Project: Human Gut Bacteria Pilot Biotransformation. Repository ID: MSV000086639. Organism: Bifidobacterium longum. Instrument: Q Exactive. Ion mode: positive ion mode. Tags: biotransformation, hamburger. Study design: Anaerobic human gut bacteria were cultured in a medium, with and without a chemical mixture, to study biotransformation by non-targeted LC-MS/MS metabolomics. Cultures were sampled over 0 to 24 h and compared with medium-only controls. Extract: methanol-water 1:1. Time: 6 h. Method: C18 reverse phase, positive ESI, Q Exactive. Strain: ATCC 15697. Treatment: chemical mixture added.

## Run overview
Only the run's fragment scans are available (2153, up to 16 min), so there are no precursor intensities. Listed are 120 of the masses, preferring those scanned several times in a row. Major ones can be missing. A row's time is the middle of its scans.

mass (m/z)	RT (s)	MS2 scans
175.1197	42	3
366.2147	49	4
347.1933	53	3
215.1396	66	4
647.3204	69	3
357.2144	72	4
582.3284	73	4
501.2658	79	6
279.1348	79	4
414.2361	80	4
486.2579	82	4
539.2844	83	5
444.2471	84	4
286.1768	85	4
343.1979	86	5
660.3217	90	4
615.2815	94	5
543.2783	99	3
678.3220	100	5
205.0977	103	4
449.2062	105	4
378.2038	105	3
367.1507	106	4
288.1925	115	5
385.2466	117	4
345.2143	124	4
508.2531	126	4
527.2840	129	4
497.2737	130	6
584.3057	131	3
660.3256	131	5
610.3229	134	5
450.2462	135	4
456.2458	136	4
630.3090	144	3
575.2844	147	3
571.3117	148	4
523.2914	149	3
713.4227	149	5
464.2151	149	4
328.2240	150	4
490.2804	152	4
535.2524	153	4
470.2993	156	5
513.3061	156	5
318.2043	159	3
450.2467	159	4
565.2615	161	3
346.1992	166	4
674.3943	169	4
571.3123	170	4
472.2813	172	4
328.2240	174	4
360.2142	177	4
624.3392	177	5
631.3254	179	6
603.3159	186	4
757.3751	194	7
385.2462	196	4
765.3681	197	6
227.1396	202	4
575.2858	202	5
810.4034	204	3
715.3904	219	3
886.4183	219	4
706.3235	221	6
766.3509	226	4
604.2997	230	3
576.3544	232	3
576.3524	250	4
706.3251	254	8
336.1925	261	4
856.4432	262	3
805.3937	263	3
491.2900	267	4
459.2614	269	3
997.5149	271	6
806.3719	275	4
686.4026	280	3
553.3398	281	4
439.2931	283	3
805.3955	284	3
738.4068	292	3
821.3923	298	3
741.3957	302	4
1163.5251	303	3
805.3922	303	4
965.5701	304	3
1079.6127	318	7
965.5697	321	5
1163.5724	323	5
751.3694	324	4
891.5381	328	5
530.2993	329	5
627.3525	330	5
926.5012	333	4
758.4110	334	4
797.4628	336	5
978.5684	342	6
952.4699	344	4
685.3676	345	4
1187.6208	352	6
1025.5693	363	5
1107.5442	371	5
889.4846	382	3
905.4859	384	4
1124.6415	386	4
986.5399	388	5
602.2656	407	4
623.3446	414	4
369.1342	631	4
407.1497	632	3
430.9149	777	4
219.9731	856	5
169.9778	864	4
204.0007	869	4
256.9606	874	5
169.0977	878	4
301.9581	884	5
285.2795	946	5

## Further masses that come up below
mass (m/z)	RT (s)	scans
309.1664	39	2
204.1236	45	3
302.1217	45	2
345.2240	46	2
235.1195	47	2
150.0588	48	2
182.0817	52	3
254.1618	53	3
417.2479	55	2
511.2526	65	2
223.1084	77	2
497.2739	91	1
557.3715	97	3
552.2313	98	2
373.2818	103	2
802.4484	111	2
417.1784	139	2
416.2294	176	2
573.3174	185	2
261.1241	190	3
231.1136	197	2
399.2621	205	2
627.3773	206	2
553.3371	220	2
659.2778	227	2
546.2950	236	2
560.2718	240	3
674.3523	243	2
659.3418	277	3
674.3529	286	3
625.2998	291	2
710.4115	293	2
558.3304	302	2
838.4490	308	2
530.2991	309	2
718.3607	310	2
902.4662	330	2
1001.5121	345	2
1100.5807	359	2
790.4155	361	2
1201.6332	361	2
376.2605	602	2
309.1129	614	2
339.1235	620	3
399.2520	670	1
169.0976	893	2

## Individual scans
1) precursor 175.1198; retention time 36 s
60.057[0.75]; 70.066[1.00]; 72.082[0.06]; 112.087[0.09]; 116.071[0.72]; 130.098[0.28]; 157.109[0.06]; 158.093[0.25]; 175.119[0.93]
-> Level 2: Arginine | C6H14N4O2 | [M+H]+ | N=C(N)NCCCC(N)C(=O)O. Compound class: Organic acids and derivatives > Carboxylic acids and derivatives.
Peaks:
  175.119 = C6H15N4O2+ precursor
  158.093 = C6H12N3O2+ (NH3 lost)
  157.109 = C6H13N4O+ (H2O lost)
  130.098 = C5H12N3O+ (CH3NO lost)
  116.071 = C5H10NO2+ from *CCCC(N)C(=O)O
  112.087 = C5H10N3+ (CH5NO2 lost)
  72.082 = C4H10N+
  70.066 = C4H8N+

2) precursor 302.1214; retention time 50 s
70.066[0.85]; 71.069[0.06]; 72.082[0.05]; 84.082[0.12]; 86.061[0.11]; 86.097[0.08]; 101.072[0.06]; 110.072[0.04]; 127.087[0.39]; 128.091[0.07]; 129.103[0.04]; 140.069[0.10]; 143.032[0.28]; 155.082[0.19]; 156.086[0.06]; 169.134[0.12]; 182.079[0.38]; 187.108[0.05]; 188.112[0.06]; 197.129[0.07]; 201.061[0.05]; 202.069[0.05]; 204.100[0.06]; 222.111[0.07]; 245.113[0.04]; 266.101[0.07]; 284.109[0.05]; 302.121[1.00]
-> Tentatively CC(C)C(NC(C=O)C(O)C(O)C(O)CO)C(=O)O or a related isomer (C11H21NO7, [M+Na]+).
Structure candidates for C11H21NO7 [M+Na]+, most likely first:
  CC(C)C(NC(C=O)C(O)C(O)C(O)CO)C(=O)O, p=31%
  CC(C)C(NC1OC(CO)C(O)C(O)C1O)C(=O)O, p=4%
  not listed, p=65%
Peaks:
  302.121 = C11H21NNaO7+ precursor
  222.111 = C10H17NNaO3+ (CH4O4 lost)
  202.069 = C6H13NNaO5+
  182.079 = C7H13NNaO3+
  143.032 = C4H8NaO4+
  140.069 = C5H11NNaO2+
  86.097 = C5H12N+
  86.061 = C4H8NO+
  84.082 = C5H10N+
  72.082 = C4H10N+
  70.066 = C4H8N+

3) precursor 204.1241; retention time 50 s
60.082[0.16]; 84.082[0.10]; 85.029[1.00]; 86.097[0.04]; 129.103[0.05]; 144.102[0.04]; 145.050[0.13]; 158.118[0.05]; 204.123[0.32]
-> Tentative: Acetylcarnitine (C9H17NO4, [M+H]+), CC(=O)OC(CC(=O)[O-])C[N+](C)(C)C, or a close isomer. Lipid shorthand: CAR 2:0. Belongs to Fatty Acyls.
Peaks:
  204.123 = C9H18NO4+ precursor
  145.050 = C6H9O4+ (C3H9N lost)
  144.102 = C7H14NO2+ (C2H4O2 lost)
  85.029 = C4H5O2+
  84.082 = C5H10N+
  60.082 = C3H10N+

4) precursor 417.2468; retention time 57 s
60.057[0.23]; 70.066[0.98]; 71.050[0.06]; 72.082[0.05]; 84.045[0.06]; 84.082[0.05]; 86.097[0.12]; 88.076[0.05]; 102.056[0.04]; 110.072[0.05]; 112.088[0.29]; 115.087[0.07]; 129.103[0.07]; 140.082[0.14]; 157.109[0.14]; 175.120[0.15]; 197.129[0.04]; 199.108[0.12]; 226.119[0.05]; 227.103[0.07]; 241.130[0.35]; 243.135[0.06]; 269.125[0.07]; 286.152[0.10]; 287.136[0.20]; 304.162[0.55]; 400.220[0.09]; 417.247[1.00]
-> Tentatively Arg-Glu-Ile, CCC(C)C(NC(=O)C(CCC(=O)O)NC(=O)C(N)CCCN=C(N)N)C(=O)O or a related isomer (C17H32N6O6, [M+H]+). Likely class: Polypeptides.
Structure candidates for C17H32N6O6 [M+H]+, most likely first:
  Arg-Glu-Ile, CCC(C)C(NC(=O)C(CCC(=O)O)NC(=O)C(N)CCCN=C(N)N)C(=O)O, p=18%
  Arg-Glu-Leu, CC(C)CC(NC(=O)C(CCC(=O)O)NC(=O)C(N)CCCN=C(N)N)C(=O)O, p=11%
  not listed, p=71%
Peaks:
  417.247 = C17H33N6O6+ precursor
  400.220 = C17H30N5O6+ (NH3 lost)
  304.162 = C11H22N5O5+
  287.136 = C11H19N4O5+
  286.152 = C11H20N5O4+
  269.125 = C11H17N4O4+
  241.130 = C10H17N4O3+
  227.103 = C10H15N2O4+
  226.119 = C10H16N3O3+
  199.108 = C9H15N2O3+
  197.129 = C10H17N2O2+
  175.120 = C6H15N4O2+
  157.109 = C6H13N4O+
  140.082 = C6H10N3O+
  129.103 = C6H13N2O+
  115.087 = C5H11N2O+
  112.088 = C5H10N3+
  110.072 = C5H8N3+
  102.056 = C4H8NO2+
  88.076 = C4H10NO+
  86.097 = C5H12N+
  84.082 = C5H10N+
  84.045 = C4H6NO+
  72.082 = C4H10N+
  71.050 = C4H7O+
  70.066 = C4H8N+

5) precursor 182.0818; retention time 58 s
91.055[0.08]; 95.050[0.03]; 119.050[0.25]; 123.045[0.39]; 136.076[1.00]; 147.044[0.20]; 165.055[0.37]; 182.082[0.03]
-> Putatively Tyrosine (C9H11NO3, [M+H]+): OC(=O)C(N)Cc1ccc(O)cc1. (Carboxylic acids and derivatives).
Peaks:
  182.082 = C9H12NO3+ precursor
  165.055 = C9H9O3+ (NH3 lost)
  147.044 = C9H7O2+ (H2O + NH3 lost)
  136.076 = C8H10NO+ (CH2O2 lost)
  123.045 = C7H7O2+ (C2H5NO lost)
  119.050 = C8H7O+ (CH5NO2 lost)
  95.050 = C6H7O+ (C3H5NO2 lost)
  91.055 = C7H7+ (C2H5NO3 lost)

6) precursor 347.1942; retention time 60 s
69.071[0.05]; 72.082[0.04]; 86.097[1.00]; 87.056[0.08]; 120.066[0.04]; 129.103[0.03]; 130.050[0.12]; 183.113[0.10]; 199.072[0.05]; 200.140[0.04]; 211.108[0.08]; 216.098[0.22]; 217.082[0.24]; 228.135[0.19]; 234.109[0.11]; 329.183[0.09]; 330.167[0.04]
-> Tentatively Ile-Asn-Thr, CCC(C)C(N)C(=O)NC(CC(N)=O)C(=O)NC(C(=O)O)C(C)O or a related isomer (C14H26N4O6, [M+H]+). Likely class: Polypeptides.
Structure candidates for C14H26N4O6 [M+H]+, most likely first:
  Ile-Asn-Thr, CCC(C)C(N)C(=O)NC(CC(N)=O)C(=O)NC(C(=O)O)C(C)O, p=42%
  Leu-Asn-Thr, CC(C)CC(N)C(=O)NC(CC(N)=O)C(=O)NC(C(=O)O)C(C)O, p=7%
  not listed, p=51%
Peaks:
  330.167 = C14H24N3O6+ (NH3 lost)
  329.183 = C14H25N4O5+ (H2O lost)
  234.109 = C8H16N3O5+
  228.135 = C10H18N3O3+
  217.082 = C8H13N2O5+
  216.098 = C8H14N3O4+
  211.108 = C10H15N2O3+
  200.140 = C9H18N3O2+
  199.072 = C8H11N2O4+
  183.113 = C9H15N2O2+
  130.050 = C5H8NO3+
  120.066 = C4H10NO3+
  87.056 = C3H7N2O+
  86.097 = C5H12N+
  69.071 = C5H9+

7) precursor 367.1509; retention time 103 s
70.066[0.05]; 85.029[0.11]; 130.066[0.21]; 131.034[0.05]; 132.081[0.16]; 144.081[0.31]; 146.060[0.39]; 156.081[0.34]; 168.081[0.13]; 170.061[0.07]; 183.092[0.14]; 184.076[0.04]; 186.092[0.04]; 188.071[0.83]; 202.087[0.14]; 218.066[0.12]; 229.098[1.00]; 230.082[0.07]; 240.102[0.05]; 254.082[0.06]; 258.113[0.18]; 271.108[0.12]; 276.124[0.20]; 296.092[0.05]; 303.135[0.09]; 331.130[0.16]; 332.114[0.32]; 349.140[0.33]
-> [M+H]+ of C17H22N2O7. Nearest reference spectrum 1-beta-D-Glucopyranosyl-L-tryptophan, NC(Cc1cn(C2OC(CO)C(O)C(O)C2O)c2ccccc12)C(=O)O; the fit is partial, so an isomer is as likely. (Nucleoside and nucleotide analogues).
Peaks:
  332.114 = C17H18NO6+ (H2O + NH3 lost)
  303.135 = C16H19N2O4+ (CH2O2 + H2O lost)
  276.124 = C15H18NO4+ (C2H5NO3 lost)
  258.113 = C15H16NO3+
  240.102 = C15H14NO2+
  230.082 = C13H12NO3+
  229.098 = C13H13N2O2+
  218.066 = C8H12NO6+
  202.087 = C12H12NO2+
  188.071 = C11H10NO2+
  186.092 = C12H12NO+
  184.076 = C12H10NO+
  183.092 = C12H11N2+
  170.061 = C11H8NO+
  168.081 = C12H10N+
  156.081 = C11H10N+
  146.060 = C9H8NO+
  144.081 = C10H10N+
  132.081 = C9H10N+
  130.066 = C9H8N+
  85.029 = C4H5O2+

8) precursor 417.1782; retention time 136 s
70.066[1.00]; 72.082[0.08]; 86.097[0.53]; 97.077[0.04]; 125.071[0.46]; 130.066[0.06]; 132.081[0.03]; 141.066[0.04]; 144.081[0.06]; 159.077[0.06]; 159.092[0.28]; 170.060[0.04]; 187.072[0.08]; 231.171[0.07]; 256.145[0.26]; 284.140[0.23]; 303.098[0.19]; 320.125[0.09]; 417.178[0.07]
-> [M+H]+ of C20H24N4O6; probably O=C(O)CC(NC(=O)C(Cc1c[nH]c2ccccc12)NC(=O)C1CCCN1)C(=O)O or a near isomer. Likely class: Peptidomimetics.
Peaks:
  417.178 = C20H25N4O6+ precursor
  320.125 = C15H18N3O5+ (C5H7NO lost)
  303.098 = C15H15N2O5+
  284.140 = C16H18N3O2+
  256.145 = C15H18N3O+
  187.072 = C7H11N2O4+
  159.092 = C10H11N2+
  159.077 = C6H11N2O3+
  144.081 = C10H10N+
  141.066 = C6H9N2O2+
  130.066 = C9H8N+
  125.071 = C6H9N2O+
  86.097 = C5H12N+
  72.082 = C4H10N+
  70.066 = C4H8N+

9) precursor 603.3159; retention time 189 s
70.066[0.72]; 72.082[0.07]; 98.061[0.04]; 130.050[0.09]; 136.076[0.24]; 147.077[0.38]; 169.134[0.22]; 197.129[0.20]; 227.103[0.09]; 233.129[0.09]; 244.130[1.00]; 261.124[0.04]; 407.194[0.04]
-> [M+H]+ of C29H42N6O8; probably CC(C)C(N)C(=O)N1CCCC1C(=O)NC(Cc1ccc(O)cc1)C(=O)N1CCCC1C(=O)NC(CCC(N)=O)C(=O)O or a near isomer. Likely class: Polypeptides.
Peaks:
  261.124 = C14H17N2O3+
  244.130 = C10H18N3O4+
  233.129 = C13H17N2O2+
  227.103 = C10H15N2O4+
  197.129 = C10H17N2O2+
  169.134 = C9H17N2O+
  147.077 = C5H11N2O3+
  136.076 = C8H10NO+
  130.050 = C5H8NO3+
  72.082 = C4H10N+
  70.066 = C4H8N+

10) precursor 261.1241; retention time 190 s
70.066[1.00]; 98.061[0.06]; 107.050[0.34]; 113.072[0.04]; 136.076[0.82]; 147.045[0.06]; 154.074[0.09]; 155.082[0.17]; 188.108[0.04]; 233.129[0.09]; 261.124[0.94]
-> cyclo(tyrosyl-prolyl), C14H16N2O3, [M+H]+, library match (level 2). SMILES C1CC2C(O)=NC(Cc3ccc(O)cc3)C(=O)N2C1. (Carboxylic acids and derivatives).
Peaks:
  261.124 = C14H17N2O3+ precursor
  233.129 = C13H17N2O2+ (CO lost)
  188.108 = C12H14NO+ (C2H3NO2 lost)
  155.082 = C7H11N2O2+ from *C1N=C(O)C2CCCN2C1=O
  147.045 = C9H7O2+
  136.076 = C8H10NO+ tyrosine immonium
  113.072 = C5H9N2O+
  107.050 = C7H7O+ hydroxybenzyl
  98.061 = C5H8NO+
  70.066 = C4H8N+ pyrrolinium (proline/pyrrolidine immonium)

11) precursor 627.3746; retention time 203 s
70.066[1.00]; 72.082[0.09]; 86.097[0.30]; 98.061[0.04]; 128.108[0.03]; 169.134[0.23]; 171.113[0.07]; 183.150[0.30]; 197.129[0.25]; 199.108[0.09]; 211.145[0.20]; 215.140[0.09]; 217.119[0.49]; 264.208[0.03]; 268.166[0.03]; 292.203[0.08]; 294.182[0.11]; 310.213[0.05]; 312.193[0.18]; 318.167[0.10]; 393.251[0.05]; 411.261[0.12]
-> Tentatively CCC(C)C(NC(=O)C1CCCN1C(=O)C(N)C(C)C)C(=O)NC(C(=O)N1CCCC1C(=O)NC(C(=O)O)C(C)O)C(C)O or a related isomer (C29H50N6O9, [M+H]+). Likely class: Polypeptides.
Structure candidates for C29H50N6O9 [M+H]+, most likely first:
  CCC(C)C(NC(=O)C1CCCN1C(=O)C(N)C(C)C)C(=O)NC(C(=O)N1CCCC1C(=O)NC(C(=O)O)C(C)O)C(C)O, p=12%
  CC(C)CC(NC(=O)C1CCCN1C(=O)C(N)C(C)C)C(=O)NC(C(=O)N1CCCC1C(=O)NC(C(=O)O)C(C)O)C(C)O (in silico), p=3%
  not listed, p=85%
Peaks:
  318.167 = C13H24N3O6+
  312.193 = C15H26N3O4+
  310.213 = C16H28N3O3+
  294.182 = C15H24N3O3+
  292.203 = C16H26N3O2+
  217.119 = C9H17N2O4+
  215.140 = C10H19N2O3+
  211.145 = C11H19N2O2+
  199.108 = C9H15N2O3+
  197.129 = C10H17N2O2+
  183.150 = C10H19N2O+
  171.113 = C8H15N2O2+
  169.134 = C9H17N2O+
  98.061 = C5H8NO+
  86.097 = C5H12N+
  72.082 = C4H10N+
  70.066 = C4H8N+

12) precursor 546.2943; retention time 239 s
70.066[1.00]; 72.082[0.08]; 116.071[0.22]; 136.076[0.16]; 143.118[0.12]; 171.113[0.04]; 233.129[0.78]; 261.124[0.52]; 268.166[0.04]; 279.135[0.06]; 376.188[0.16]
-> Tentatively CC(N)C(=O)NC(C(=O)N1CCCC1C(=O)NC(Cc1ccc(O)cc1)C(=O)N1CCCC1C(=O)O)C(C)C or a related isomer (C27H39N5O7, [M+H]+). Likely class: Polypeptides.
Peaks:
  376.188 = C19H26N3O5+
  279.135 = C14H19N2O4+
  268.166 = C13H22N3O3+
  261.124 = C14H17N2O3+
  233.129 = C13H17N2O2+
  171.113 = C8H15N2O2+
  143.118 = C7H15N2O+
  136.076 = C8H10NO+
  116.071 = C5H10NO2+
  72.082 = C4H10N+
  70.066 = C4H8N+

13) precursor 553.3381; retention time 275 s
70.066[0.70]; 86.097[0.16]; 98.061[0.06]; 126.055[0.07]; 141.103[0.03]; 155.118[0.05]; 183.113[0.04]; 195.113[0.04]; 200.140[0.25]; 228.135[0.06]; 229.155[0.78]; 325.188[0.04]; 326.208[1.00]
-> Tentatively CCC(C)C(NC(=O)C(N)CC(N)=O)C(=O)N1CCCC1C(=O)N1CCCC1C(=O)NC(CC(C)C)C(=O)O or a related isomer (C26H44N6O7, [M+H]+). Likely class: Polypeptides. A better scan would help confirm this.
Structure candidates for C26H44N6O7 [M+H]+, most likely first:
  CCC(C)C(NC(=O)C(N)CC(N)=O)C(=O)N1CCCC1C(=O)N1CCCC1C(=O)NC(CC(C)C)C(=O)O, p=28%
  CCC(C)C(NC(=O)C1CCCN1C(=O)C1CCCN1C(=O)C(NC(=O)C(N)CC(N)=O)C(C)CC)C(=O)O (in silico), p=8%
  not listed, p=64%
Peaks:
  326.208 = C16H28N3O4+
  229.155 = C11H21N2O3+
  228.135 = C10H18N3O3+
  200.140 = C9H18N3O2+
  195.113 = C10H15N2O2+
  183.113 = C9H15N2O2+
  155.118 = C8H15N2O+
  126.055 = C6H8NO2+
  98.061 = C5H8NO+
  86.097 = C5H12N+
  70.066 = C4H8N+

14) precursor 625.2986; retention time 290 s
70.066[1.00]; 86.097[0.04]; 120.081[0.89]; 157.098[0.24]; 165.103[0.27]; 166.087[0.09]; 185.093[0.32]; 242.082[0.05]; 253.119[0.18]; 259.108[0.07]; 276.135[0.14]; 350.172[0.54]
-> Tentatively NC(=O)CCC(NC(=O)C(N)Cc1ccccc1)C(=O)N1CCCC1C(=O)NC(CO)C(=O)NC(Cc1ccccc1)C(=O)O or a related isomer (C31H40N6O8, [M+H]+). Likely class: Carboxylic acids and derivatives.
Peaks:
  350.172 = C17H24N3O5+
  276.135 = C14H18N3O3+
  259.108 = C14H15N2O3+
  253.119 = C12H17N2O4+
  242.082 = C14H12NO3+
  185.093 = C8H13N2O3+
  166.087 = C9H12NO2+
  165.103 = C9H13N2O+
  157.098 = C7H13N2O2+
  120.081 = C8H10N+
  86.097 = C5H12N+
  70.066 = C4H8N+

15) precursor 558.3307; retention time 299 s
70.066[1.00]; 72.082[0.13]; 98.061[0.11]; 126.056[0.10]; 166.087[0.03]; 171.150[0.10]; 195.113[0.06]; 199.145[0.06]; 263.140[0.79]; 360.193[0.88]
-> [M+H]+ of C29H43N5O6; probably CC(C)C(N)C(=O)NC(C(=O)N1CCCC1C(=O)N1CCCC1C(=O)NC(Cc1ccccc1)C(=O)O)C(C)C or a near isomer. Likely class: Polypeptides.
Peaks:
  360.193 = C19H26N3O4+
  263.140 = C14H19N2O3+
  199.145 = C10H19N2O2+
  195.113 = C10H15N2O2+
  171.150 = C9H19N2O+
  126.056 = C6H8NO2+
  98.061 = C5H8NO+
  72.082 = C4H10N+
  70.066 = C4H8N+

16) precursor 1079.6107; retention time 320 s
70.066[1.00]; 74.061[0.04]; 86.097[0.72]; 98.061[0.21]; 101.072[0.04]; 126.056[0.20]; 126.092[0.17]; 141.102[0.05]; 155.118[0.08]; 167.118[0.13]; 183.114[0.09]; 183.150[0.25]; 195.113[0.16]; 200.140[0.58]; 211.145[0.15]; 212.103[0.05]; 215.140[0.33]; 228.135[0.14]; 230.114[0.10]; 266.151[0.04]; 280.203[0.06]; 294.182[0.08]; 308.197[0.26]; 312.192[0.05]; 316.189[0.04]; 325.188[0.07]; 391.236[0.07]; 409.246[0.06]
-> Tentatively CCC(C)C(NC(=O)C(N)CC(N)=O)C(=O)N1CCCC1C(=O)N1CCCC1C(=O)NC(CC(C)C)C(=O)NC(C(=O)NC(CCC(N)=O)C(=O)NC(C(=O)N1CCCC1C(=O)NC(C(=O)O)C(C)C)C(C)O)C(C)O or a related isomer (C49H82N12O15, [M+H]+).
Structure candidates for C49H82N12O15 [M+H]+, most likely first:
  CCC(C)C(NC(=O)C(N)CC(N)=O)C(=O)N1CCCC1C(=O)N1CCCC1C(=O)NC(CC(C)C)C(=O)NC(C(=O)NC(CCC(N)=O)C(=O)NC(C(=O)N1CCCC1C(=O)NC(C(=O)O)C(C)C)C(C)O)C(C)O, p=25%
  not listed, p=75%
Peaks:
  312.192 = C15H26N3O4+
  308.197 = C16H26N3O3+
  294.182 = C15H24N3O3+
  280.203 = C15H26N3O2+
  230.114 = C9H16N3O4+
  228.135 = C10H18N3O3+
  215.140 = C10H19N2O3+
  212.103 = C9H14N3O3+
  211.145 = C11H19N2O2+
  200.140 = C9H18N3O2+
  195.113 = C10H15N2O2+
  183.150 = C10H19N2O+
  183.114 = C9H15N2O2+
  167.118 = C9H15N2O+
  155.118 = C8H15N2O+
  141.102 = C7H13N2O+
  126.092 = C7H12NO+
  126.056 = C6H8NO2+
  101.072 = C4H9N2O+
  98.061 = C5H8NO+
  86.097 = C5H12N+
  70.066 = C4H8N+

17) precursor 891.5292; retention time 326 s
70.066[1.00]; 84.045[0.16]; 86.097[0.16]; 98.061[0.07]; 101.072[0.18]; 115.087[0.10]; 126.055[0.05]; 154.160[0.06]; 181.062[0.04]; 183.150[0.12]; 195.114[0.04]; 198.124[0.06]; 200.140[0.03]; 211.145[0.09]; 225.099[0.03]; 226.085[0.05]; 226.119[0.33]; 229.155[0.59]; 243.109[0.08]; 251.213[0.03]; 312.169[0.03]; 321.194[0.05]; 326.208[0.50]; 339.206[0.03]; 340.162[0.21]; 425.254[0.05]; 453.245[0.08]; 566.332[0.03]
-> Tentatively CCC(C)C(NC(=O)C(CC(N)=O)NC(=O)C(CCC(N)=O)NC(=O)C1CCCN1C(=O)C(N)CC(C)C)C(=O)N1CCCC1C(=O)N1CCCC1C(=O)NC(CC(C)C)C(=O)O or a related isomer (C42H70N10O11, [M+H]+).
Structure candidates for C42H70N10O11 [M+H]+, most likely first:
  CCC(C)C(NC(=O)C(CC(N)=O)NC(=O)C(CCC(N)=O)NC(=O)C1CCCN1C(=O)C(N)CC(C)C)C(=O)N1CCCC1C(=O)N1CCCC1C(=O)NC(CC(C)C)C(=O)O, p=35%
  not listed, p=65%
Peaks:
  326.208 = C16H28N3O4+
  321.194 = C16H25N4O3+
  243.109 = C9H15N4O4+
  229.155 = C11H21N2O3+
  226.119 = C10H16N3O3+
  226.085 = C10H8N7+
  211.145 = C11H19N2O2+
  198.124 = C9H16N3O2+
  183.150 = C10H19N2O+
  154.160 = C10H20N+
  126.055 = C6H8NO2+
  115.087 = C5H11N2O+
  101.072 = C4H9N2O+
  98.061 = C5H8NO+
  86.097 = C5H12N+
  84.045 = C4H6NO+
  70.066 = C4H8N+

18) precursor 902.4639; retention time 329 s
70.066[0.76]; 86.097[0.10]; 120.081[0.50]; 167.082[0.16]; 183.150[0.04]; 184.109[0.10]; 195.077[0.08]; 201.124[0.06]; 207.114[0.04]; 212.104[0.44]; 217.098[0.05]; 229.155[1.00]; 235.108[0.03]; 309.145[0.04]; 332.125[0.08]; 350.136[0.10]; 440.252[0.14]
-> Tentatively CCC(C)C(NC(=O)C1CCCN1C(=O)C(CC(N)=O)NC(=O)C1CCCN1C(=O)C(NC(=O)C(CC(=O)O)NC(=O)C(CO)NC(=O)C(N)Cc1ccccc1)C(C)CC)C(=O)O or a related isomer (C42H63N9O13, [M+H]+). Likely class: Peptidomimetics.
Structure candidates for C42H63N9O13 [M+H]+, most likely first:
  CCC(C)C(NC(=O)C1CCCN1C(=O)C(CC(N)=O)NC(=O)C1CCCN1C(=O)C(NC(=O)C(CC(=O)O)NC(=O)C(CO)NC(=O)C(N)Cc1ccccc1)C(C)CC)C(=O)O, p=28%
  CCC(C)C(NC(=O)C(CC(=O)O)NC(=O)C(CO)NC(=O)C(N)Cc1ccccc1)C(=O)N1CCCC1C(=O)NC(CC(N)=O)C(=O)N1CCCC1C(=O)NC(CC(C)C)C(=O)O (in silico), p=3%
  not listed, p=69%
Peaks:
  350.136 = C16H20N3O6+
  332.125 = C16H18N3O5+
  309.145 = C15H21N2O5+
  229.155 = C11H21N2O3+
  217.098 = C12H13N2O2+
  212.104 = C9H14N3O3+
  207.114 = C11H15N2O2+
  201.124 = C9H17N2O3+
  195.077 = C9H11N2O3+
  184.109 = C8H14N3O2+
  183.150 = C10H19N2O+
  167.082 = C8H11N2O2+
  120.081 = C8H10N+
  86.097 = C5H12N+
  70.066 = C4H8N+

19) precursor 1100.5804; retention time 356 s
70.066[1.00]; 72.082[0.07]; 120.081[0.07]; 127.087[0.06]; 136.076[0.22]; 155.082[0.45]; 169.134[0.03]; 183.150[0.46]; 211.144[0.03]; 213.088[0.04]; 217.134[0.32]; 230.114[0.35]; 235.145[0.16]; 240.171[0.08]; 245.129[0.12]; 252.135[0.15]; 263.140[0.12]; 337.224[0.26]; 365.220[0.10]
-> Tentatively CCC(C)C(NC(=O)C1CCCN1C(=O)CNC(=O)C1CCCN1C(=O)C(Cc1ccccc1)NC(=O)C1CCCN1C(=O)C(Cc1ccc(O)cc1)NC(=O)C(N)C(C)C)C(=O)N1CCCC1C(=O)NC(CC(N)=O)C(=O)O or a related isomer (C55H77N11O13, [M+H]+). Likely class: Carboxylic acids and derivatives.
Peaks:
  263.140 = C14H19N2O3+
  252.135 = C12H18N3O3+
  245.129 = C14H17N2O2+
  240.171 = C12H22N3O2+
  235.145 = C13H19N2O2+
  230.114 = C9H16N3O4+
  217.134 = C13H17N2O+
  213.088 = C9H13N2O4+
  183.150 = C10H19N2O+
  155.082 = C7H11N2O2+
  136.076 = C8H10NO+
  127.087 = C6H11N2O+
  120.081 = C8H10N+
  72.082 = C4H10N+
  70.066 = C4H8N+

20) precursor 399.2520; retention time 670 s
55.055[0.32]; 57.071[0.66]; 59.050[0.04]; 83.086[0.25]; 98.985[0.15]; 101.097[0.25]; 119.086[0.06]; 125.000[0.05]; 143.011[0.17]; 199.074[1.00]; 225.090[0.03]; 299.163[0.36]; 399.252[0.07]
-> [M+H]+ of Tri(butoxyethyl)phosphate (C18H39O7P); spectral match. CCCCOCCOP(=O)(OCCOCCCC)OCCOCCCC. (Organic acids and derivatives > Organic phosphoric acids and derivatives).
Peaks:
  399.252 = C18H40O7P+ precursor
  299.163 = C12H28O6P+
  225.090 = C8H18O5P+
  199.074 = C6H16O5P+
  143.011 = C2H8O5P+
  125.000 = C2H6O4P+
  101.097 = C6H13O+
  98.985 = H4O4P+
  83.086 = C6H11+
  59.050 = C3H7O+
  57.071 = C4H9+
  55.055 = C4H7+

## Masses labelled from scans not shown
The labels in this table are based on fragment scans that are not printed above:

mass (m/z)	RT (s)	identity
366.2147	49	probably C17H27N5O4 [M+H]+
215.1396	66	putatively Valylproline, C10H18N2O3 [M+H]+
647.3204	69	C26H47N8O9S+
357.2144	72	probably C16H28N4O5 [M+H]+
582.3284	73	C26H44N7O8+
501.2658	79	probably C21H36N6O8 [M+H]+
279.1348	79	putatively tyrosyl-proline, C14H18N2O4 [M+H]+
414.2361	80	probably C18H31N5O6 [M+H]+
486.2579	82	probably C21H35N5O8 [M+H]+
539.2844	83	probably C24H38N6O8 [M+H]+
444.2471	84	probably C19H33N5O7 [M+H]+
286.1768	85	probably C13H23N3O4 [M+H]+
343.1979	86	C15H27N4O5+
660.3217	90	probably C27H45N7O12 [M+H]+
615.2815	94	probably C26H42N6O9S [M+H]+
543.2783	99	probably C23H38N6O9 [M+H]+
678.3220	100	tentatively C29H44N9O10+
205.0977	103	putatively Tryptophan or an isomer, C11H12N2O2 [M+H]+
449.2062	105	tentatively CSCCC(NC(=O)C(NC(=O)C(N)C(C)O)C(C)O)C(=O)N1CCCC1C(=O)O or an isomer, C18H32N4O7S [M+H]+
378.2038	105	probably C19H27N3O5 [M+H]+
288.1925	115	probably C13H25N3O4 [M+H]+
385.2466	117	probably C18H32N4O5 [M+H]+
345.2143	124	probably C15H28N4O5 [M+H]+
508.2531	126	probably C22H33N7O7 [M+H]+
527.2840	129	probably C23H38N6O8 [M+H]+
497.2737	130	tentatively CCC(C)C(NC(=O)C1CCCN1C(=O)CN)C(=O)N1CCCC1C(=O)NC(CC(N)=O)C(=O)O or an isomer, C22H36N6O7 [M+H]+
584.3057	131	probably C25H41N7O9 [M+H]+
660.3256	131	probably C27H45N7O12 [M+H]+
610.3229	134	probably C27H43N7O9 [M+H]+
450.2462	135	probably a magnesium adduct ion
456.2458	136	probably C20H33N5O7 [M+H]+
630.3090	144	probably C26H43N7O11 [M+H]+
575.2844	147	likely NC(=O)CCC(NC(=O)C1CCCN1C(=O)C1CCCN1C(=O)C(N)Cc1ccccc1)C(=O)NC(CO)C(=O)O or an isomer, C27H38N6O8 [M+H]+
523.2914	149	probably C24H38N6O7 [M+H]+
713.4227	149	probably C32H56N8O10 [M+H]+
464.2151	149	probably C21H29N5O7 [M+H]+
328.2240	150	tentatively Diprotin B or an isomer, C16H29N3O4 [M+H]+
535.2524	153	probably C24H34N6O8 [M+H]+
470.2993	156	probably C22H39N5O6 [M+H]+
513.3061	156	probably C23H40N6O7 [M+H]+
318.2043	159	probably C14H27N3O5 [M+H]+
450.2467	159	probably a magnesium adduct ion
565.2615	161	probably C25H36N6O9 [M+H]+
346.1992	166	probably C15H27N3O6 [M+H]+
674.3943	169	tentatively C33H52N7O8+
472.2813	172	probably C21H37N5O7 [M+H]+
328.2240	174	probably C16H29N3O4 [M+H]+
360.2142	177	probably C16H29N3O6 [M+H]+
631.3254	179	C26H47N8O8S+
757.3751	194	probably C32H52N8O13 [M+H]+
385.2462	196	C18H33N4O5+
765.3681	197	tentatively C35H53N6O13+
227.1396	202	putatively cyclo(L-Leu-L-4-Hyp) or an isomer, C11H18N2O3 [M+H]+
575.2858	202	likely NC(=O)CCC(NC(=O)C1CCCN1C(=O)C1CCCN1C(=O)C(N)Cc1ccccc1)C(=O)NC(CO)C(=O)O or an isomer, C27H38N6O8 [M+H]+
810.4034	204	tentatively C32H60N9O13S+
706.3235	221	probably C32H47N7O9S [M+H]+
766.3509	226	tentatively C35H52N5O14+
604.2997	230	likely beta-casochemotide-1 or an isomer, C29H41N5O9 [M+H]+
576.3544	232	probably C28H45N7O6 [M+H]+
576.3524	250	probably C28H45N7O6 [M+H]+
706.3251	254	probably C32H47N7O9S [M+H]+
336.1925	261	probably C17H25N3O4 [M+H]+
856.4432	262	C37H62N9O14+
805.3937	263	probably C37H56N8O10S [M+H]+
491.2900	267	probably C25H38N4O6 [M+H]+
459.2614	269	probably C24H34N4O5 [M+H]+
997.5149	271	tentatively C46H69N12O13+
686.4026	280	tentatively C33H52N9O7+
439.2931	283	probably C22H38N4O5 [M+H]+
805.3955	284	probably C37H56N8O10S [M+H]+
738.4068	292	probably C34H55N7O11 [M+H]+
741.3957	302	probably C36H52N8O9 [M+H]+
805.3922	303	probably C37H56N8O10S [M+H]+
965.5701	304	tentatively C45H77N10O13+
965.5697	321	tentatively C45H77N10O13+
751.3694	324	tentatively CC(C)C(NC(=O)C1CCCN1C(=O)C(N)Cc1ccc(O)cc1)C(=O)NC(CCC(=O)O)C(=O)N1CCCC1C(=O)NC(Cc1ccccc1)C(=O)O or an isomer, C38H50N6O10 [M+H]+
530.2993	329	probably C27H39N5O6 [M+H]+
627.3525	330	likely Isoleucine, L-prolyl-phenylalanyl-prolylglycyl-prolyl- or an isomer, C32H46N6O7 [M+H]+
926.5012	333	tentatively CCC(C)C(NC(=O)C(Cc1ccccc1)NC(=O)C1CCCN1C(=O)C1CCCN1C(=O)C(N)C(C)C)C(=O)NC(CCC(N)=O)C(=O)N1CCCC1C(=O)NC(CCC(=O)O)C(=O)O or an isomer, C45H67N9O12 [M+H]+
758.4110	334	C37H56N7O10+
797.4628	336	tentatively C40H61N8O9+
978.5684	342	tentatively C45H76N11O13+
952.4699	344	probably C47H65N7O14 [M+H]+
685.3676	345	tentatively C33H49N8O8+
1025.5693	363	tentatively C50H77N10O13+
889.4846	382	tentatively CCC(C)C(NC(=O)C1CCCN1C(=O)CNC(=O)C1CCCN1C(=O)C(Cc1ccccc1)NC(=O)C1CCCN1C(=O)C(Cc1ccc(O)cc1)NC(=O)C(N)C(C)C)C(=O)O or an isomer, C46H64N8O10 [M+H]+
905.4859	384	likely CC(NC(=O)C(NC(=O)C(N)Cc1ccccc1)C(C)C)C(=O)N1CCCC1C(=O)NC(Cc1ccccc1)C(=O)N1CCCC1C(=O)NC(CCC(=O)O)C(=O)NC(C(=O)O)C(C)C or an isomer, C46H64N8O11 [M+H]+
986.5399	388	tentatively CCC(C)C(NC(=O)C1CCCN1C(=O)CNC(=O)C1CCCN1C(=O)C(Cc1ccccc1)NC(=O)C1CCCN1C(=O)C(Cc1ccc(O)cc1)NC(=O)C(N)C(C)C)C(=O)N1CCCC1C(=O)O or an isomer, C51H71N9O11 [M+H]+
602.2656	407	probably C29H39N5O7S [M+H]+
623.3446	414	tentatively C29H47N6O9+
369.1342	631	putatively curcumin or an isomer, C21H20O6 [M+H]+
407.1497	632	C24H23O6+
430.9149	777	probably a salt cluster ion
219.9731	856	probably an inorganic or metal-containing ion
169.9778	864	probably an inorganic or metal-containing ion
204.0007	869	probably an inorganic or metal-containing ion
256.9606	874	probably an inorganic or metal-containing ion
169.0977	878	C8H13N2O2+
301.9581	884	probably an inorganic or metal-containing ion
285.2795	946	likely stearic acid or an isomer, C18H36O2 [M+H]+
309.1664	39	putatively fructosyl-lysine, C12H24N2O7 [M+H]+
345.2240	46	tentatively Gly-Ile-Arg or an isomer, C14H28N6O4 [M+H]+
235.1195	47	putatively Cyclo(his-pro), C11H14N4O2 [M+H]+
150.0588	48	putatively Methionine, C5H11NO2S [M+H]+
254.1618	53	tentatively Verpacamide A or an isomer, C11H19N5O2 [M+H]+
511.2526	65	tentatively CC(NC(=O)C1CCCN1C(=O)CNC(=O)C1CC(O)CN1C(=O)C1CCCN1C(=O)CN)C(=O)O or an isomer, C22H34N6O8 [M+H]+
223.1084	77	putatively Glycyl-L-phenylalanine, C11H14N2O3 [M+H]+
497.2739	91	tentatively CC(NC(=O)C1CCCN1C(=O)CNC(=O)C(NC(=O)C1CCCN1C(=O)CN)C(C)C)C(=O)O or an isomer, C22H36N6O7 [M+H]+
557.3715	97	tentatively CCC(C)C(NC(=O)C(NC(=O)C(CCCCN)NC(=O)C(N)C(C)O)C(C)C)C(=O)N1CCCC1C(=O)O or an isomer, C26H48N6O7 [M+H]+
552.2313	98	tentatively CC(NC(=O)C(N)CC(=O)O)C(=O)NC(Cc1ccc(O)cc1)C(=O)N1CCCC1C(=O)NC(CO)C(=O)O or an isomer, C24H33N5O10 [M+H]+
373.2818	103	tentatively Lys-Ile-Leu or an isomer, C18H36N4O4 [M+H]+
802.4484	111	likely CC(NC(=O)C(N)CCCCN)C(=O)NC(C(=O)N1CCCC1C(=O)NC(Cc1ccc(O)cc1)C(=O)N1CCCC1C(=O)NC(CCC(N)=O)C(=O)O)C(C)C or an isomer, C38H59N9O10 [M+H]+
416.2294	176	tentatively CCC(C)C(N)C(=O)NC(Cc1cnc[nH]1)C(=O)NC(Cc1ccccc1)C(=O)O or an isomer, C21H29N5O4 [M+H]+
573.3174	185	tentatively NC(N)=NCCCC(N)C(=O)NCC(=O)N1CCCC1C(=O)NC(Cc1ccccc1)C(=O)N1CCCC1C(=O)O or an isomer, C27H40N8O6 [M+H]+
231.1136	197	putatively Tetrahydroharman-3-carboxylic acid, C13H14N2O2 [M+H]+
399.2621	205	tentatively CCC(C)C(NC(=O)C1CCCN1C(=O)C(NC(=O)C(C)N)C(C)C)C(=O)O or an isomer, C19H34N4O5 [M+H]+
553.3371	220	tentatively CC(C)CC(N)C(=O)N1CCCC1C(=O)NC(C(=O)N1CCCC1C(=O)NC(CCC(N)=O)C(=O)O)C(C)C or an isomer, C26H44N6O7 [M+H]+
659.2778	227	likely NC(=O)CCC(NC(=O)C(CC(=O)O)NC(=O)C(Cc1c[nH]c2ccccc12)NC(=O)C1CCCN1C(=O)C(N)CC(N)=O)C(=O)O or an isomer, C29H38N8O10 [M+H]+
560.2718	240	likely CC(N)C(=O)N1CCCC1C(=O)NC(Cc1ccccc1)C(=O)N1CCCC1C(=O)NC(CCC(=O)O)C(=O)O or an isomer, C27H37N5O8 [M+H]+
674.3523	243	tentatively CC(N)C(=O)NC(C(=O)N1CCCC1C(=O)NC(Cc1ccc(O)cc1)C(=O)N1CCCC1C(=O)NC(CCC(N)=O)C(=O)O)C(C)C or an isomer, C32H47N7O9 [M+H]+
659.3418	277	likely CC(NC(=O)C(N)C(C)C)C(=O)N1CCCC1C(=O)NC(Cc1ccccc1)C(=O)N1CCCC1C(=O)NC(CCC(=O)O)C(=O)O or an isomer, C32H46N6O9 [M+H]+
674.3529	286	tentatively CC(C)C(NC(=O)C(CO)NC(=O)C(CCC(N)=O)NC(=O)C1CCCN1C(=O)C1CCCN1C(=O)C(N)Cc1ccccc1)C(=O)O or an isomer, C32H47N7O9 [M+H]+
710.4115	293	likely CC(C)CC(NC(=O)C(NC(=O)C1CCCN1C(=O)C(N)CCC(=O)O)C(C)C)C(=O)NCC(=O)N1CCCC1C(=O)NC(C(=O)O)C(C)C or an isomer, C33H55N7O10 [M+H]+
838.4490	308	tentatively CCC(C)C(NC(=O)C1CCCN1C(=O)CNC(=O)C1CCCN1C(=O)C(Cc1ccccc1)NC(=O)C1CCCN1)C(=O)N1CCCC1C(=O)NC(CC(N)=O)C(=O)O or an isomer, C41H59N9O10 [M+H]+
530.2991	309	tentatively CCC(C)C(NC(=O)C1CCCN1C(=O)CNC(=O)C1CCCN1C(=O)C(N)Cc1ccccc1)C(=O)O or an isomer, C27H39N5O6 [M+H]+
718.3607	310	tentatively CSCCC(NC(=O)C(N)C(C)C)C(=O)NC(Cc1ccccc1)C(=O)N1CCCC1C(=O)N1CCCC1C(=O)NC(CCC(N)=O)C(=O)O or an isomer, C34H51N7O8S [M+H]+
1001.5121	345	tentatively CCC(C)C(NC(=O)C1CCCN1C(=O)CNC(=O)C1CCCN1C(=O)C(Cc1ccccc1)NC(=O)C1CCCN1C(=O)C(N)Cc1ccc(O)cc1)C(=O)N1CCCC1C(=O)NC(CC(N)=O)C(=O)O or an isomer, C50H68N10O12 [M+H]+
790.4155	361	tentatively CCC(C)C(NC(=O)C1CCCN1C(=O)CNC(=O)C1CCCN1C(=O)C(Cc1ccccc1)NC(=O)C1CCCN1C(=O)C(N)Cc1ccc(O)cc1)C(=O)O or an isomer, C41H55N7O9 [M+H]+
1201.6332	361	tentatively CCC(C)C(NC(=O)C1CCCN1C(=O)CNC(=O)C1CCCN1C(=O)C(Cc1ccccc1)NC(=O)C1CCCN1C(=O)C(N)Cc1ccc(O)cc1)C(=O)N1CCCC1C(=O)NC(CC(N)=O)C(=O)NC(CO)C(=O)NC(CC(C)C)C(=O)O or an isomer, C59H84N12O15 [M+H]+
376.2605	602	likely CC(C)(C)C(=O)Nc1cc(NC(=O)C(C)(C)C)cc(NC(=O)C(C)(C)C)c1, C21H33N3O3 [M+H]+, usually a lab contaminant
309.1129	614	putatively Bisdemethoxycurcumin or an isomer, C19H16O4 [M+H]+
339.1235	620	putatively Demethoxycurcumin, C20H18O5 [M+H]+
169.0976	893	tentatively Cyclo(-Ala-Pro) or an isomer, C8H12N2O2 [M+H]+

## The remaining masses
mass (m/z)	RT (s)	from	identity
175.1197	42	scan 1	putatively Arginine, C6H14N4O2 [M+H]+
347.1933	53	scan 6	tentatively Ile-Asn-Thr or an isomer, C14H26N4O6 [M+H]+
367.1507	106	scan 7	tentatively 1-beta-D-Glucopyranosyl-L-tryptophan or an isomer, C17H22N2O7 [M+H]+
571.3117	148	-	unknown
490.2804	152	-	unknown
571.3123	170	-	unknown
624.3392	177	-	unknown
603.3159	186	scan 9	likely CC(C)C(N)C(=O)N1CCCC1C(=O)NC(Cc1ccc(O)cc1)C(=O)N1CCCC1C(=O)NC(CCC(N)=O)C(=O)O or an isomer, C29H42N6O8 [M+H]+
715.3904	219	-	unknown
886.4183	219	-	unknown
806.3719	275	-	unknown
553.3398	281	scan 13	tentatively CCC(C)C(NC(=O)C(N)CC(N)=O)C(=O)N1CCCC1C(=O)N1CCCC1C(=O)NC(CC(C)C)C(=O)O or an isomer, C26H44N6O7 [M+H]+
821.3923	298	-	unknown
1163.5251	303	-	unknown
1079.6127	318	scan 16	tentatively CCC(C)C(NC(=O)C(N)CC(N)=O)C(=O)N1CCCC1C(=O)N1CCCC1C(=O)NC(CC(C)C)C(=O)NC(C(=O)NC(CCC(N)=O)C(=O)NC(C(=O)N1CCCC1C(=O)NC(C(=O)O)C(C)C)C(C)O)C(C)O or an isomer, C49H82N12O15 [M+H]+
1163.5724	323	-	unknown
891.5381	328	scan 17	tentatively CCC(C)C(NC(=O)C(CC(N)=O)NC(=O)C(CCC(N)=O)NC(=O)C1CCCN1C(=O)C(N)CC(C)C)C(=O)N1CCCC1C(=O)N1CCCC1C(=O)NC(CC(C)C)C(=O)O or an isomer, C42H70N10O11 [M+H]+
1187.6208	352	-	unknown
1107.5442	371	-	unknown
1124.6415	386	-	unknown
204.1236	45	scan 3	tentatively Acetylcarnitine or an isomer, C9H17NO4 [M+H]+
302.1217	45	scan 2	tentatively CC(C)C(NC(C=O)C(O)C(O)C(O)CO)C(=O)O or an isomer, C11H21NO7 [M+Na]+
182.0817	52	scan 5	putatively Tyrosine, C9H11NO3 [M+H]+
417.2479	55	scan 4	tentatively Arg-Glu-Ile or an isomer, C17H32N6O6 [M+H]+
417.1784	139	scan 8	likely O=C(O)CC(NC(=O)C(Cc1c[nH]c2ccccc12)NC(=O)C1CCCN1)C(=O)O or an isomer, C20H24N4O6 [M+H]+
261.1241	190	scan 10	putatively cyclo(tyrosyl-prolyl), C14H16N2O3 [M+H]+
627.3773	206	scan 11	tentatively CCC(C)C(NC(=O)C1CCCN1C(=O)C(N)C(C)C)C(=O)NC(C(=O)N1CCCC1C(=O)NC(C(=O)O)C(C)O)C(C)O or an isomer, C29H50N6O9 [M+H]+
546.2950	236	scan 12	tentatively CC(N)C(=O)NC(C(=O)N1CCCC1C(=O)NC(Cc1ccc(O)cc1)C(=O)N1CCCC1C(=O)O)C(C)C or an isomer, C27H39N5O7 [M+H]+
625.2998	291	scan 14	tentatively NC(=O)CCC(NC(=O)C(N)Cc1ccccc1)C(=O)N1CCCC1C(=O)NC(CO)C(=O)NC(Cc1ccccc1)C(=O)O or an isomer, C31H40N6O8 [M+H]+
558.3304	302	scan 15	likely CC(C)C(N)C(=O)NC(C(=O)N1CCCC1C(=O)N1CCCC1C(=O)NC(Cc1ccccc1)C(=O)O)C(C)C or an isomer, C29H43N5O6 [M+H]+
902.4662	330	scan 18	tentatively CCC(C)C(NC(=O)C1CCCN1C(=O)C(CC(N)=O)NC(=O)C1CCCN1C(=O)C(NC(=O)C(CC(=O)O)NC(=O)C(CO)NC(=O)C(N)Cc1ccccc1)C(C)CC)C(=O)O or an isomer, C42H63N9O13 [M+H]+
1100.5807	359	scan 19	tentatively CCC(C)C(NC(=O)C1CCCN1C(=O)CNC(=O)C1CCCN1C(=O)C(Cc1ccccc1)NC(=O)C1CCCN1C(=O)C(Cc1ccc(O)cc1)NC(=O)C(N)C(C)C)C(=O)N1CCCC1C(=O)NC(CC(N)=O)C(=O)O or an isomer, C55H77N11O13 [M+H]+
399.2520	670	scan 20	putatively Tri(butoxyethyl)phosphate, C18H39O7P [M+H]+, usually a lab contaminant

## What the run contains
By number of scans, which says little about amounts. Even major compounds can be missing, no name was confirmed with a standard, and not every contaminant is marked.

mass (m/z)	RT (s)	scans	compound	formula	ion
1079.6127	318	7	tentatively CCC(C)C(NC(=O)C(N)CC(N)=O)C(=O)N1CCCC1C(=O)N1CCCC1C(=O)NC(CC(C)C)C(=O)NC(C(=O)NC(CCC(N)=O)C(=O)NC(C(=O)N1CCCC1C(=O)NC(C(=O)O)C(C)C)C(C)O)C(C)O or an isomer	C49H82N12O15	[M+H]+
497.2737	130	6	tentatively CCC(C)C(NC(=O)C1CCCN1C(=O)CN)C(=O)N1CCCC1C(=O)NC(CC(N)=O)C(=O)O or an isomer	C22H36N6O7	[M+H]+
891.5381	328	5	tentatively CCC(C)C(NC(=O)C(CC(N)=O)NC(=O)C(CCC(N)=O)NC(=O)C1CCCN1C(=O)C(N)CC(C)C)C(=O)N1CCCC1C(=O)N1CCCC1C(=O)NC(CC(C)C)C(=O)O or an isomer	C42H70N10O11	[M+H]+
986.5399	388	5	tentatively CCC(C)C(NC(=O)C1CCCN1C(=O)CNC(=O)C1CCCN1C(=O)C(Cc1ccccc1)NC(=O)C1CCCN1C(=O)C(Cc1ccc(O)cc1)NC(=O)C(N)C(C)C)C(=O)N1CCCC1C(=O)O or an isomer	C51H71N9O11	[M+H]+
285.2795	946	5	likely stearic acid or an isomer	C18H36O2	[M+H]+
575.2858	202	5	likely NC(=O)CCC(NC(=O)C1CCCN1C(=O)C1CCCN1C(=O)C(N)Cc1ccccc1)C(=O)NC(CO)C(=O)O or an isomer	C27H38N6O8	[M+H]+
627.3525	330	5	likely Isoleucine, L-prolyl-phenylalanyl-prolylglycyl-prolyl- or an isomer	C32H46N6O7	[M+H]+
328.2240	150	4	tentatively Diprotin B or an isomer	C16H29N3O4	[M+H]+
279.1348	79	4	putatively tyrosyl-proline	C14H18N2O4	[M+H]+
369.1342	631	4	putatively curcumin or an isomer	C21H20O6	[M+H]+
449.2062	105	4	tentatively CSCCC(NC(=O)C(NC(=O)C(N)C(C)O)C(C)O)C(=O)N1CCCC1C(=O)O or an isomer	C18H32N4O7S	[M+H]+
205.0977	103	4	putatively Tryptophan or an isomer	C11H12N2O2	[M+H]+
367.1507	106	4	tentatively 1-beta-D-Glucopyranosyl-L-tryptophan or an isomer	C17H22N2O7	[M+H]+
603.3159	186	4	likely CC(C)C(N)C(=O)N1CCCC1C(=O)NC(Cc1ccc(O)cc1)C(=O)N1CCCC1C(=O)NC(CCC(N)=O)C(=O)O or an isomer	C29H42N6O8	[M+H]+
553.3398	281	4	tentatively CCC(C)C(NC(=O)C(N)CC(N)=O)C(=O)N1CCCC1C(=O)N1CCCC1C(=O)NC(CC(C)C)C(=O)O or an isomer	C26H44N6O7	[M+H]+
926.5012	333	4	tentatively CCC(C)C(NC(=O)C(Cc1ccccc1)NC(=O)C1CCCN1C(=O)C1CCCN1C(=O)C(N)C(C)C)C(=O)NC(CCC(N)=O)C(=O)N1CCCC1C(=O)NC(CCC(=O)O)C(=O)O or an isomer	C45H67N9O12	[M+H]+
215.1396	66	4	putatively Valylproline	C10H18N2O3	[M+H]+
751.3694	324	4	tentatively CC(C)C(NC(=O)C1CCCN1C(=O)C(N)Cc1ccc(O)cc1)C(=O)NC(CCC(=O)O)C(=O)N1CCCC1C(=O)NC(Cc1ccccc1)C(=O)O or an isomer	C38H50N6O10	[M+H]+
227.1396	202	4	putatively cyclo(L-Leu-L-4-Hyp) or an isomer	C11H18N2O3	[M+H]+
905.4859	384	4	likely CC(NC(=O)C(NC(=O)C(N)Cc1ccccc1)C(C)C)C(=O)N1CCCC1C(=O)NC(Cc1ccccc1)C(=O)N1CCCC1C(=O)NC(CCC(=O)O)C(=O)NC(C(=O)O)C(C)C or an isomer	C46H64N8O11	[M+H]+
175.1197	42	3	putatively Arginine	C6H14N4O2	[M+H]+
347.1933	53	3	tentatively Ile-Asn-Thr or an isomer	C14H26N4O6	[M+H]+
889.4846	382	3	tentatively CCC(C)C(NC(=O)C1CCCN1C(=O)CNC(=O)C1CCCN1C(=O)C(Cc1ccccc1)NC(=O)C1CCCN1C(=O)C(Cc1ccc(O)cc1)NC(=O)C(N)C(C)C)C(=O)O or an isomer	C46H64N8O10	[M+H]+
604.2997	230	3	likely beta-casochemotide-1 or an isomer	C29H41N5O9	[M+H]+
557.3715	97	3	tentatively CCC(C)C(NC(=O)C(NC(=O)C(CCCCN)NC(=O)C(N)C(C)O)C(C)C)C(=O)N1CCCC1C(=O)O or an isomer	C26H48N6O7	[M+H]+
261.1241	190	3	putatively cyclo(tyrosyl-prolyl)	C14H16N2O3	[M+H]+
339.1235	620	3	putatively Demethoxycurcumin	C20H18O5	[M+H]+
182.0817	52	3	putatively Tyrosine	C9H11NO3	[M+H]+
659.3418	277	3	likely CC(NC(=O)C(N)C(C)C)C(=O)N1CCCC1C(=O)NC(Cc1ccccc1)C(=O)N1CCCC1C(=O)NC(CCC(=O)O)C(=O)O or an isomer	C32H46N6O9	[M+H]+
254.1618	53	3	tentatively Verpacamide A or an isomer	C11H19N5O2	[M+H]+
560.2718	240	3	likely CC(N)C(=O)N1CCCC1C(=O)NC(Cc1ccccc1)C(=O)N1CCCC1C(=O)NC(CCC(=O)O)C(=O)O or an isomer	C27H37N5O8	[M+H]+
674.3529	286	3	tentatively CC(C)C(NC(=O)C(CO)NC(=O)C(CCC(N)=O)NC(=O)C1CCCN1C(=O)C1CCCN1C(=O)C(N)Cc1ccccc1)C(=O)O or an isomer	C32H47N7O9	[M+H]+
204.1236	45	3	tentatively Acetylcarnitine or an isomer	C9H17NO4	[M+H]+
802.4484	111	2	likely CC(NC(=O)C(N)CCCCN)C(=O)NC(C(=O)N1CCCC1C(=O)NC(Cc1ccc(O)cc1)C(=O)N1CCCC1C(=O)NC(CCC(N)=O)C(=O)O)C(C)C or an isomer	C38H59N9O10	[M+H]+
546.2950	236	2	tentatively CC(N)C(=O)NC(C(=O)N1CCCC1C(=O)NC(Cc1ccc(O)cc1)C(=O)N1CCCC1C(=O)O)C(C)C or an isomer	C27H39N5O7	[M+H]+
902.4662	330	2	tentatively CCC(C)C(NC(=O)C1CCCN1C(=O)C(CC(N)=O)NC(=O)C1CCCN1C(=O)C(NC(=O)C(CC(=O)O)NC(=O)C(CO)NC(=O)C(N)Cc1ccccc1)C(C)CC)C(=O)O or an isomer	C42H63N9O13	[M+H]+
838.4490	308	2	tentatively CCC(C)C(NC(=O)C1CCCN1C(=O)CNC(=O)C1CCCN1C(=O)C(Cc1ccccc1)NC(=O)C1CCCN1)C(=O)N1CCCC1C(=O)NC(CC(N)=O)C(=O)O or an isomer	C41H59N9O10	[M+H]+
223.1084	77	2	putatively Glycyl-L-phenylalanine	C11H14N2O3	[M+H]+
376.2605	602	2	likely CC(C)(C)C(=O)Nc1cc(NC(=O)C(C)(C)C)cc(NC(=O)C(C)(C)C)c1, usually a lab contaminant	C21H33N3O3	[M+H]+
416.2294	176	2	tentatively CCC(C)C(N)C(=O)NC(Cc1cnc[nH]1)C(=O)NC(Cc1ccccc1)C(=O)O or an isomer	C21H29N5O4	[M+H]+
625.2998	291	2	tentatively NC(=O)CCC(NC(=O)C(N)Cc1ccccc1)C(=O)N1CCCC1C(=O)NC(CO)C(=O)NC(Cc1ccccc1)C(=O)O or an isomer	C31H40N6O8	[M+H]+
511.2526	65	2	tentatively CC(NC(=O)C1CCCN1C(=O)CNC(=O)C1CC(O)CN1C(=O)C1CCCN1C(=O)CN)C(=O)O or an isomer	C22H34N6O8	[M+H]+
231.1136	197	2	putatively Tetrahydroharman-3-carboxylic acid	C13H14N2O2	[M+H]+
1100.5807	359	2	tentatively CCC(C)C(NC(=O)C1CCCN1C(=O)CNC(=O)C1CCCN1C(=O)C(Cc1ccccc1)NC(=O)C1CCCN1C(=O)C(Cc1ccc(O)cc1)NC(=O)C(N)C(C)C)C(=O)N1CCCC1C(=O)NC(CC(N)=O)C(=O)O or an isomer	C55H77N11O13	[M+H]+
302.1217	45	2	tentatively CC(C)C(NC(C=O)C(O)C(O)C(O)CO)C(=O)O or an isomer	C11H21NO7	[M+Na]+
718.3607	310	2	tentatively CSCCC(NC(=O)C(N)C(C)C)C(=O)NC(Cc1ccccc1)C(=O)N1CCCC1C(=O)N1CCCC1C(=O)NC(CCC(N)=O)C(=O)O or an isomer	C34H51N7O8S	[M+H]+
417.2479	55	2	tentatively Arg-Glu-Ile or an isomer	C17H32N6O6	[M+H]+
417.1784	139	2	likely O=C(O)CC(NC(=O)C(Cc1c[nH]c2ccccc12)NC(=O)C1CCCN1)C(=O)O or an isomer	C20H24N4O6	[M+H]+
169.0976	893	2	tentatively Cyclo(-Ala-Pro) or an isomer	C8H12N2O2	[M+H]+
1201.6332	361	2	tentatively CCC(C)C(NC(=O)C1CCCN1C(=O)CNC(=O)C1CCCN1C(=O)C(Cc1ccccc1)NC(=O)C1CCCN1C(=O)C(N)Cc1ccc(O)cc1)C(=O)N1CCCC1C(=O)NC(CC(N)=O)C(=O)NC(CO)C(=O)NC(CC(C)C)C(=O)O or an isomer	C59H84N12O15	[M+H]+
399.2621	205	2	tentatively CCC(C)C(NC(=O)C1CCCN1C(=O)C(NC(=O)C(C)N)C(C)C)C(=O)O or an isomer	C19H34N4O5	[M+H]+
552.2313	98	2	tentatively CC(NC(=O)C(N)CC(=O)O)C(=O)NC(Cc1ccc(O)cc1)C(=O)N1CCCC1C(=O)NC(CO)C(=O)O or an isomer	C24H33N5O10	[M+H]+
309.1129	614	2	putatively Bisdemethoxycurcumin or an isomer	C19H16O4	[M+H]+
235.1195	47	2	putatively Cyclo(his-pro)	C11H14N4O2	[M+H]+
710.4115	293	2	likely CC(C)CC(NC(=O)C(NC(=O)C1CCCN1C(=O)C(N)CCC(=O)O)C(C)C)C(=O)NCC(=O)N1CCCC1C(=O)NC(C(=O)O)C(C)C or an isomer	C33H55N7O10	[M+H]+
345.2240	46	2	tentatively Gly-Ile-Arg or an isomer	C14H28N6O4	[M+H]+
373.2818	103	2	tentatively Lys-Ile-Leu or an isomer	C18H36N4O4	[M+H]+
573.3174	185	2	tentatively NC(N)=NCCCC(N)C(=O)NCC(=O)N1CCCC1C(=O)NC(Cc1ccccc1)C(=O)N1CCCC1C(=O)O or an isomer	C27H40N8O6	[M+H]+
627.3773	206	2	tentatively CCC(C)C(NC(=O)C1CCCN1C(=O)C(N)C(C)C)C(=O)NC(C(=O)N1CCCC1C(=O)NC(C(=O)O)C(C)O)C(C)O or an isomer	C29H50N6O9	[M+H]+
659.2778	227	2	likely NC(=O)CCC(NC(=O)C(CC(=O)O)NC(=O)C(Cc1c[nH]c2ccccc12)NC(=O)C1CCCN1C(=O)C(N)CC(N)=O)C(=O)O or an isomer	C29H38N8O10	[M+H]+
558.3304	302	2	likely CC(C)C(N)C(=O)NC(C(=O)N1CCCC1C(=O)N1CCCC1C(=O)NC(Cc1ccccc1)C(=O)O)C(C)C or an isomer	C29H43N5O6	[M+H]+
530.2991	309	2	tentatively CCC(C)C(NC(=O)C1CCCN1C(=O)CNC(=O)C1CCCN1C(=O)C(N)Cc1ccccc1)C(=O)O or an isomer	C27H39N5O6	[M+H]+
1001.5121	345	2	tentatively CCC(C)C(NC(=O)C1CCCN1C(=O)CNC(=O)C1CCCN1C(=O)C(Cc1ccccc1)NC(=O)C1CCCN1C(=O)C(N)Cc1ccc(O)cc1)C(=O)N1CCCC1C(=O)NC(CC(N)=O)C(=O)O or an isomer	C50H68N10O12	[M+H]+
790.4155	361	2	tentatively CCC(C)C(NC(=O)C1CCCN1C(=O)CNC(=O)C1CCCN1C(=O)C(Cc1ccccc1)NC(=O)C1CCCN1C(=O)C(N)Cc1ccc(O)cc1)C(=O)O or an isomer	C41H55N7O9	[M+H]+
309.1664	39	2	putatively fructosyl-lysine	C12H24N2O7	[M+H]+
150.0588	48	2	putatively Methionine	C5H11NO2S	[M+H]+
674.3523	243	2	tentatively CC(N)C(=O)NC(C(=O)N1CCCC1C(=O)NC(Cc1ccc(O)cc1)C(=O)N1CCCC1C(=O)NC(CCC(N)=O)C(=O)O)C(C)C or an isomer	C32H47N7O9	[M+H]+
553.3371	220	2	tentatively CC(C)CC(N)C(=O)N1CCCC1C(=O)NC(C(=O)N1CCCC1C(=O)NC(CCC(N)=O)C(=O)O)C(C)C or an isomer	C26H44N6O7	[M+H]+
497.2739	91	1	tentatively CC(NC(=O)C1CCCN1C(=O)CNC(=O)C(NC(=O)C1CCCN1C(=O)CN)C(C)C)C(=O)O or an isomer	C22H36N6O7	[M+H]+
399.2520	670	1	putatively Tri(butoxyethyl)phosphate, usually a lab contaminant	C18H39O7P	[M+H]+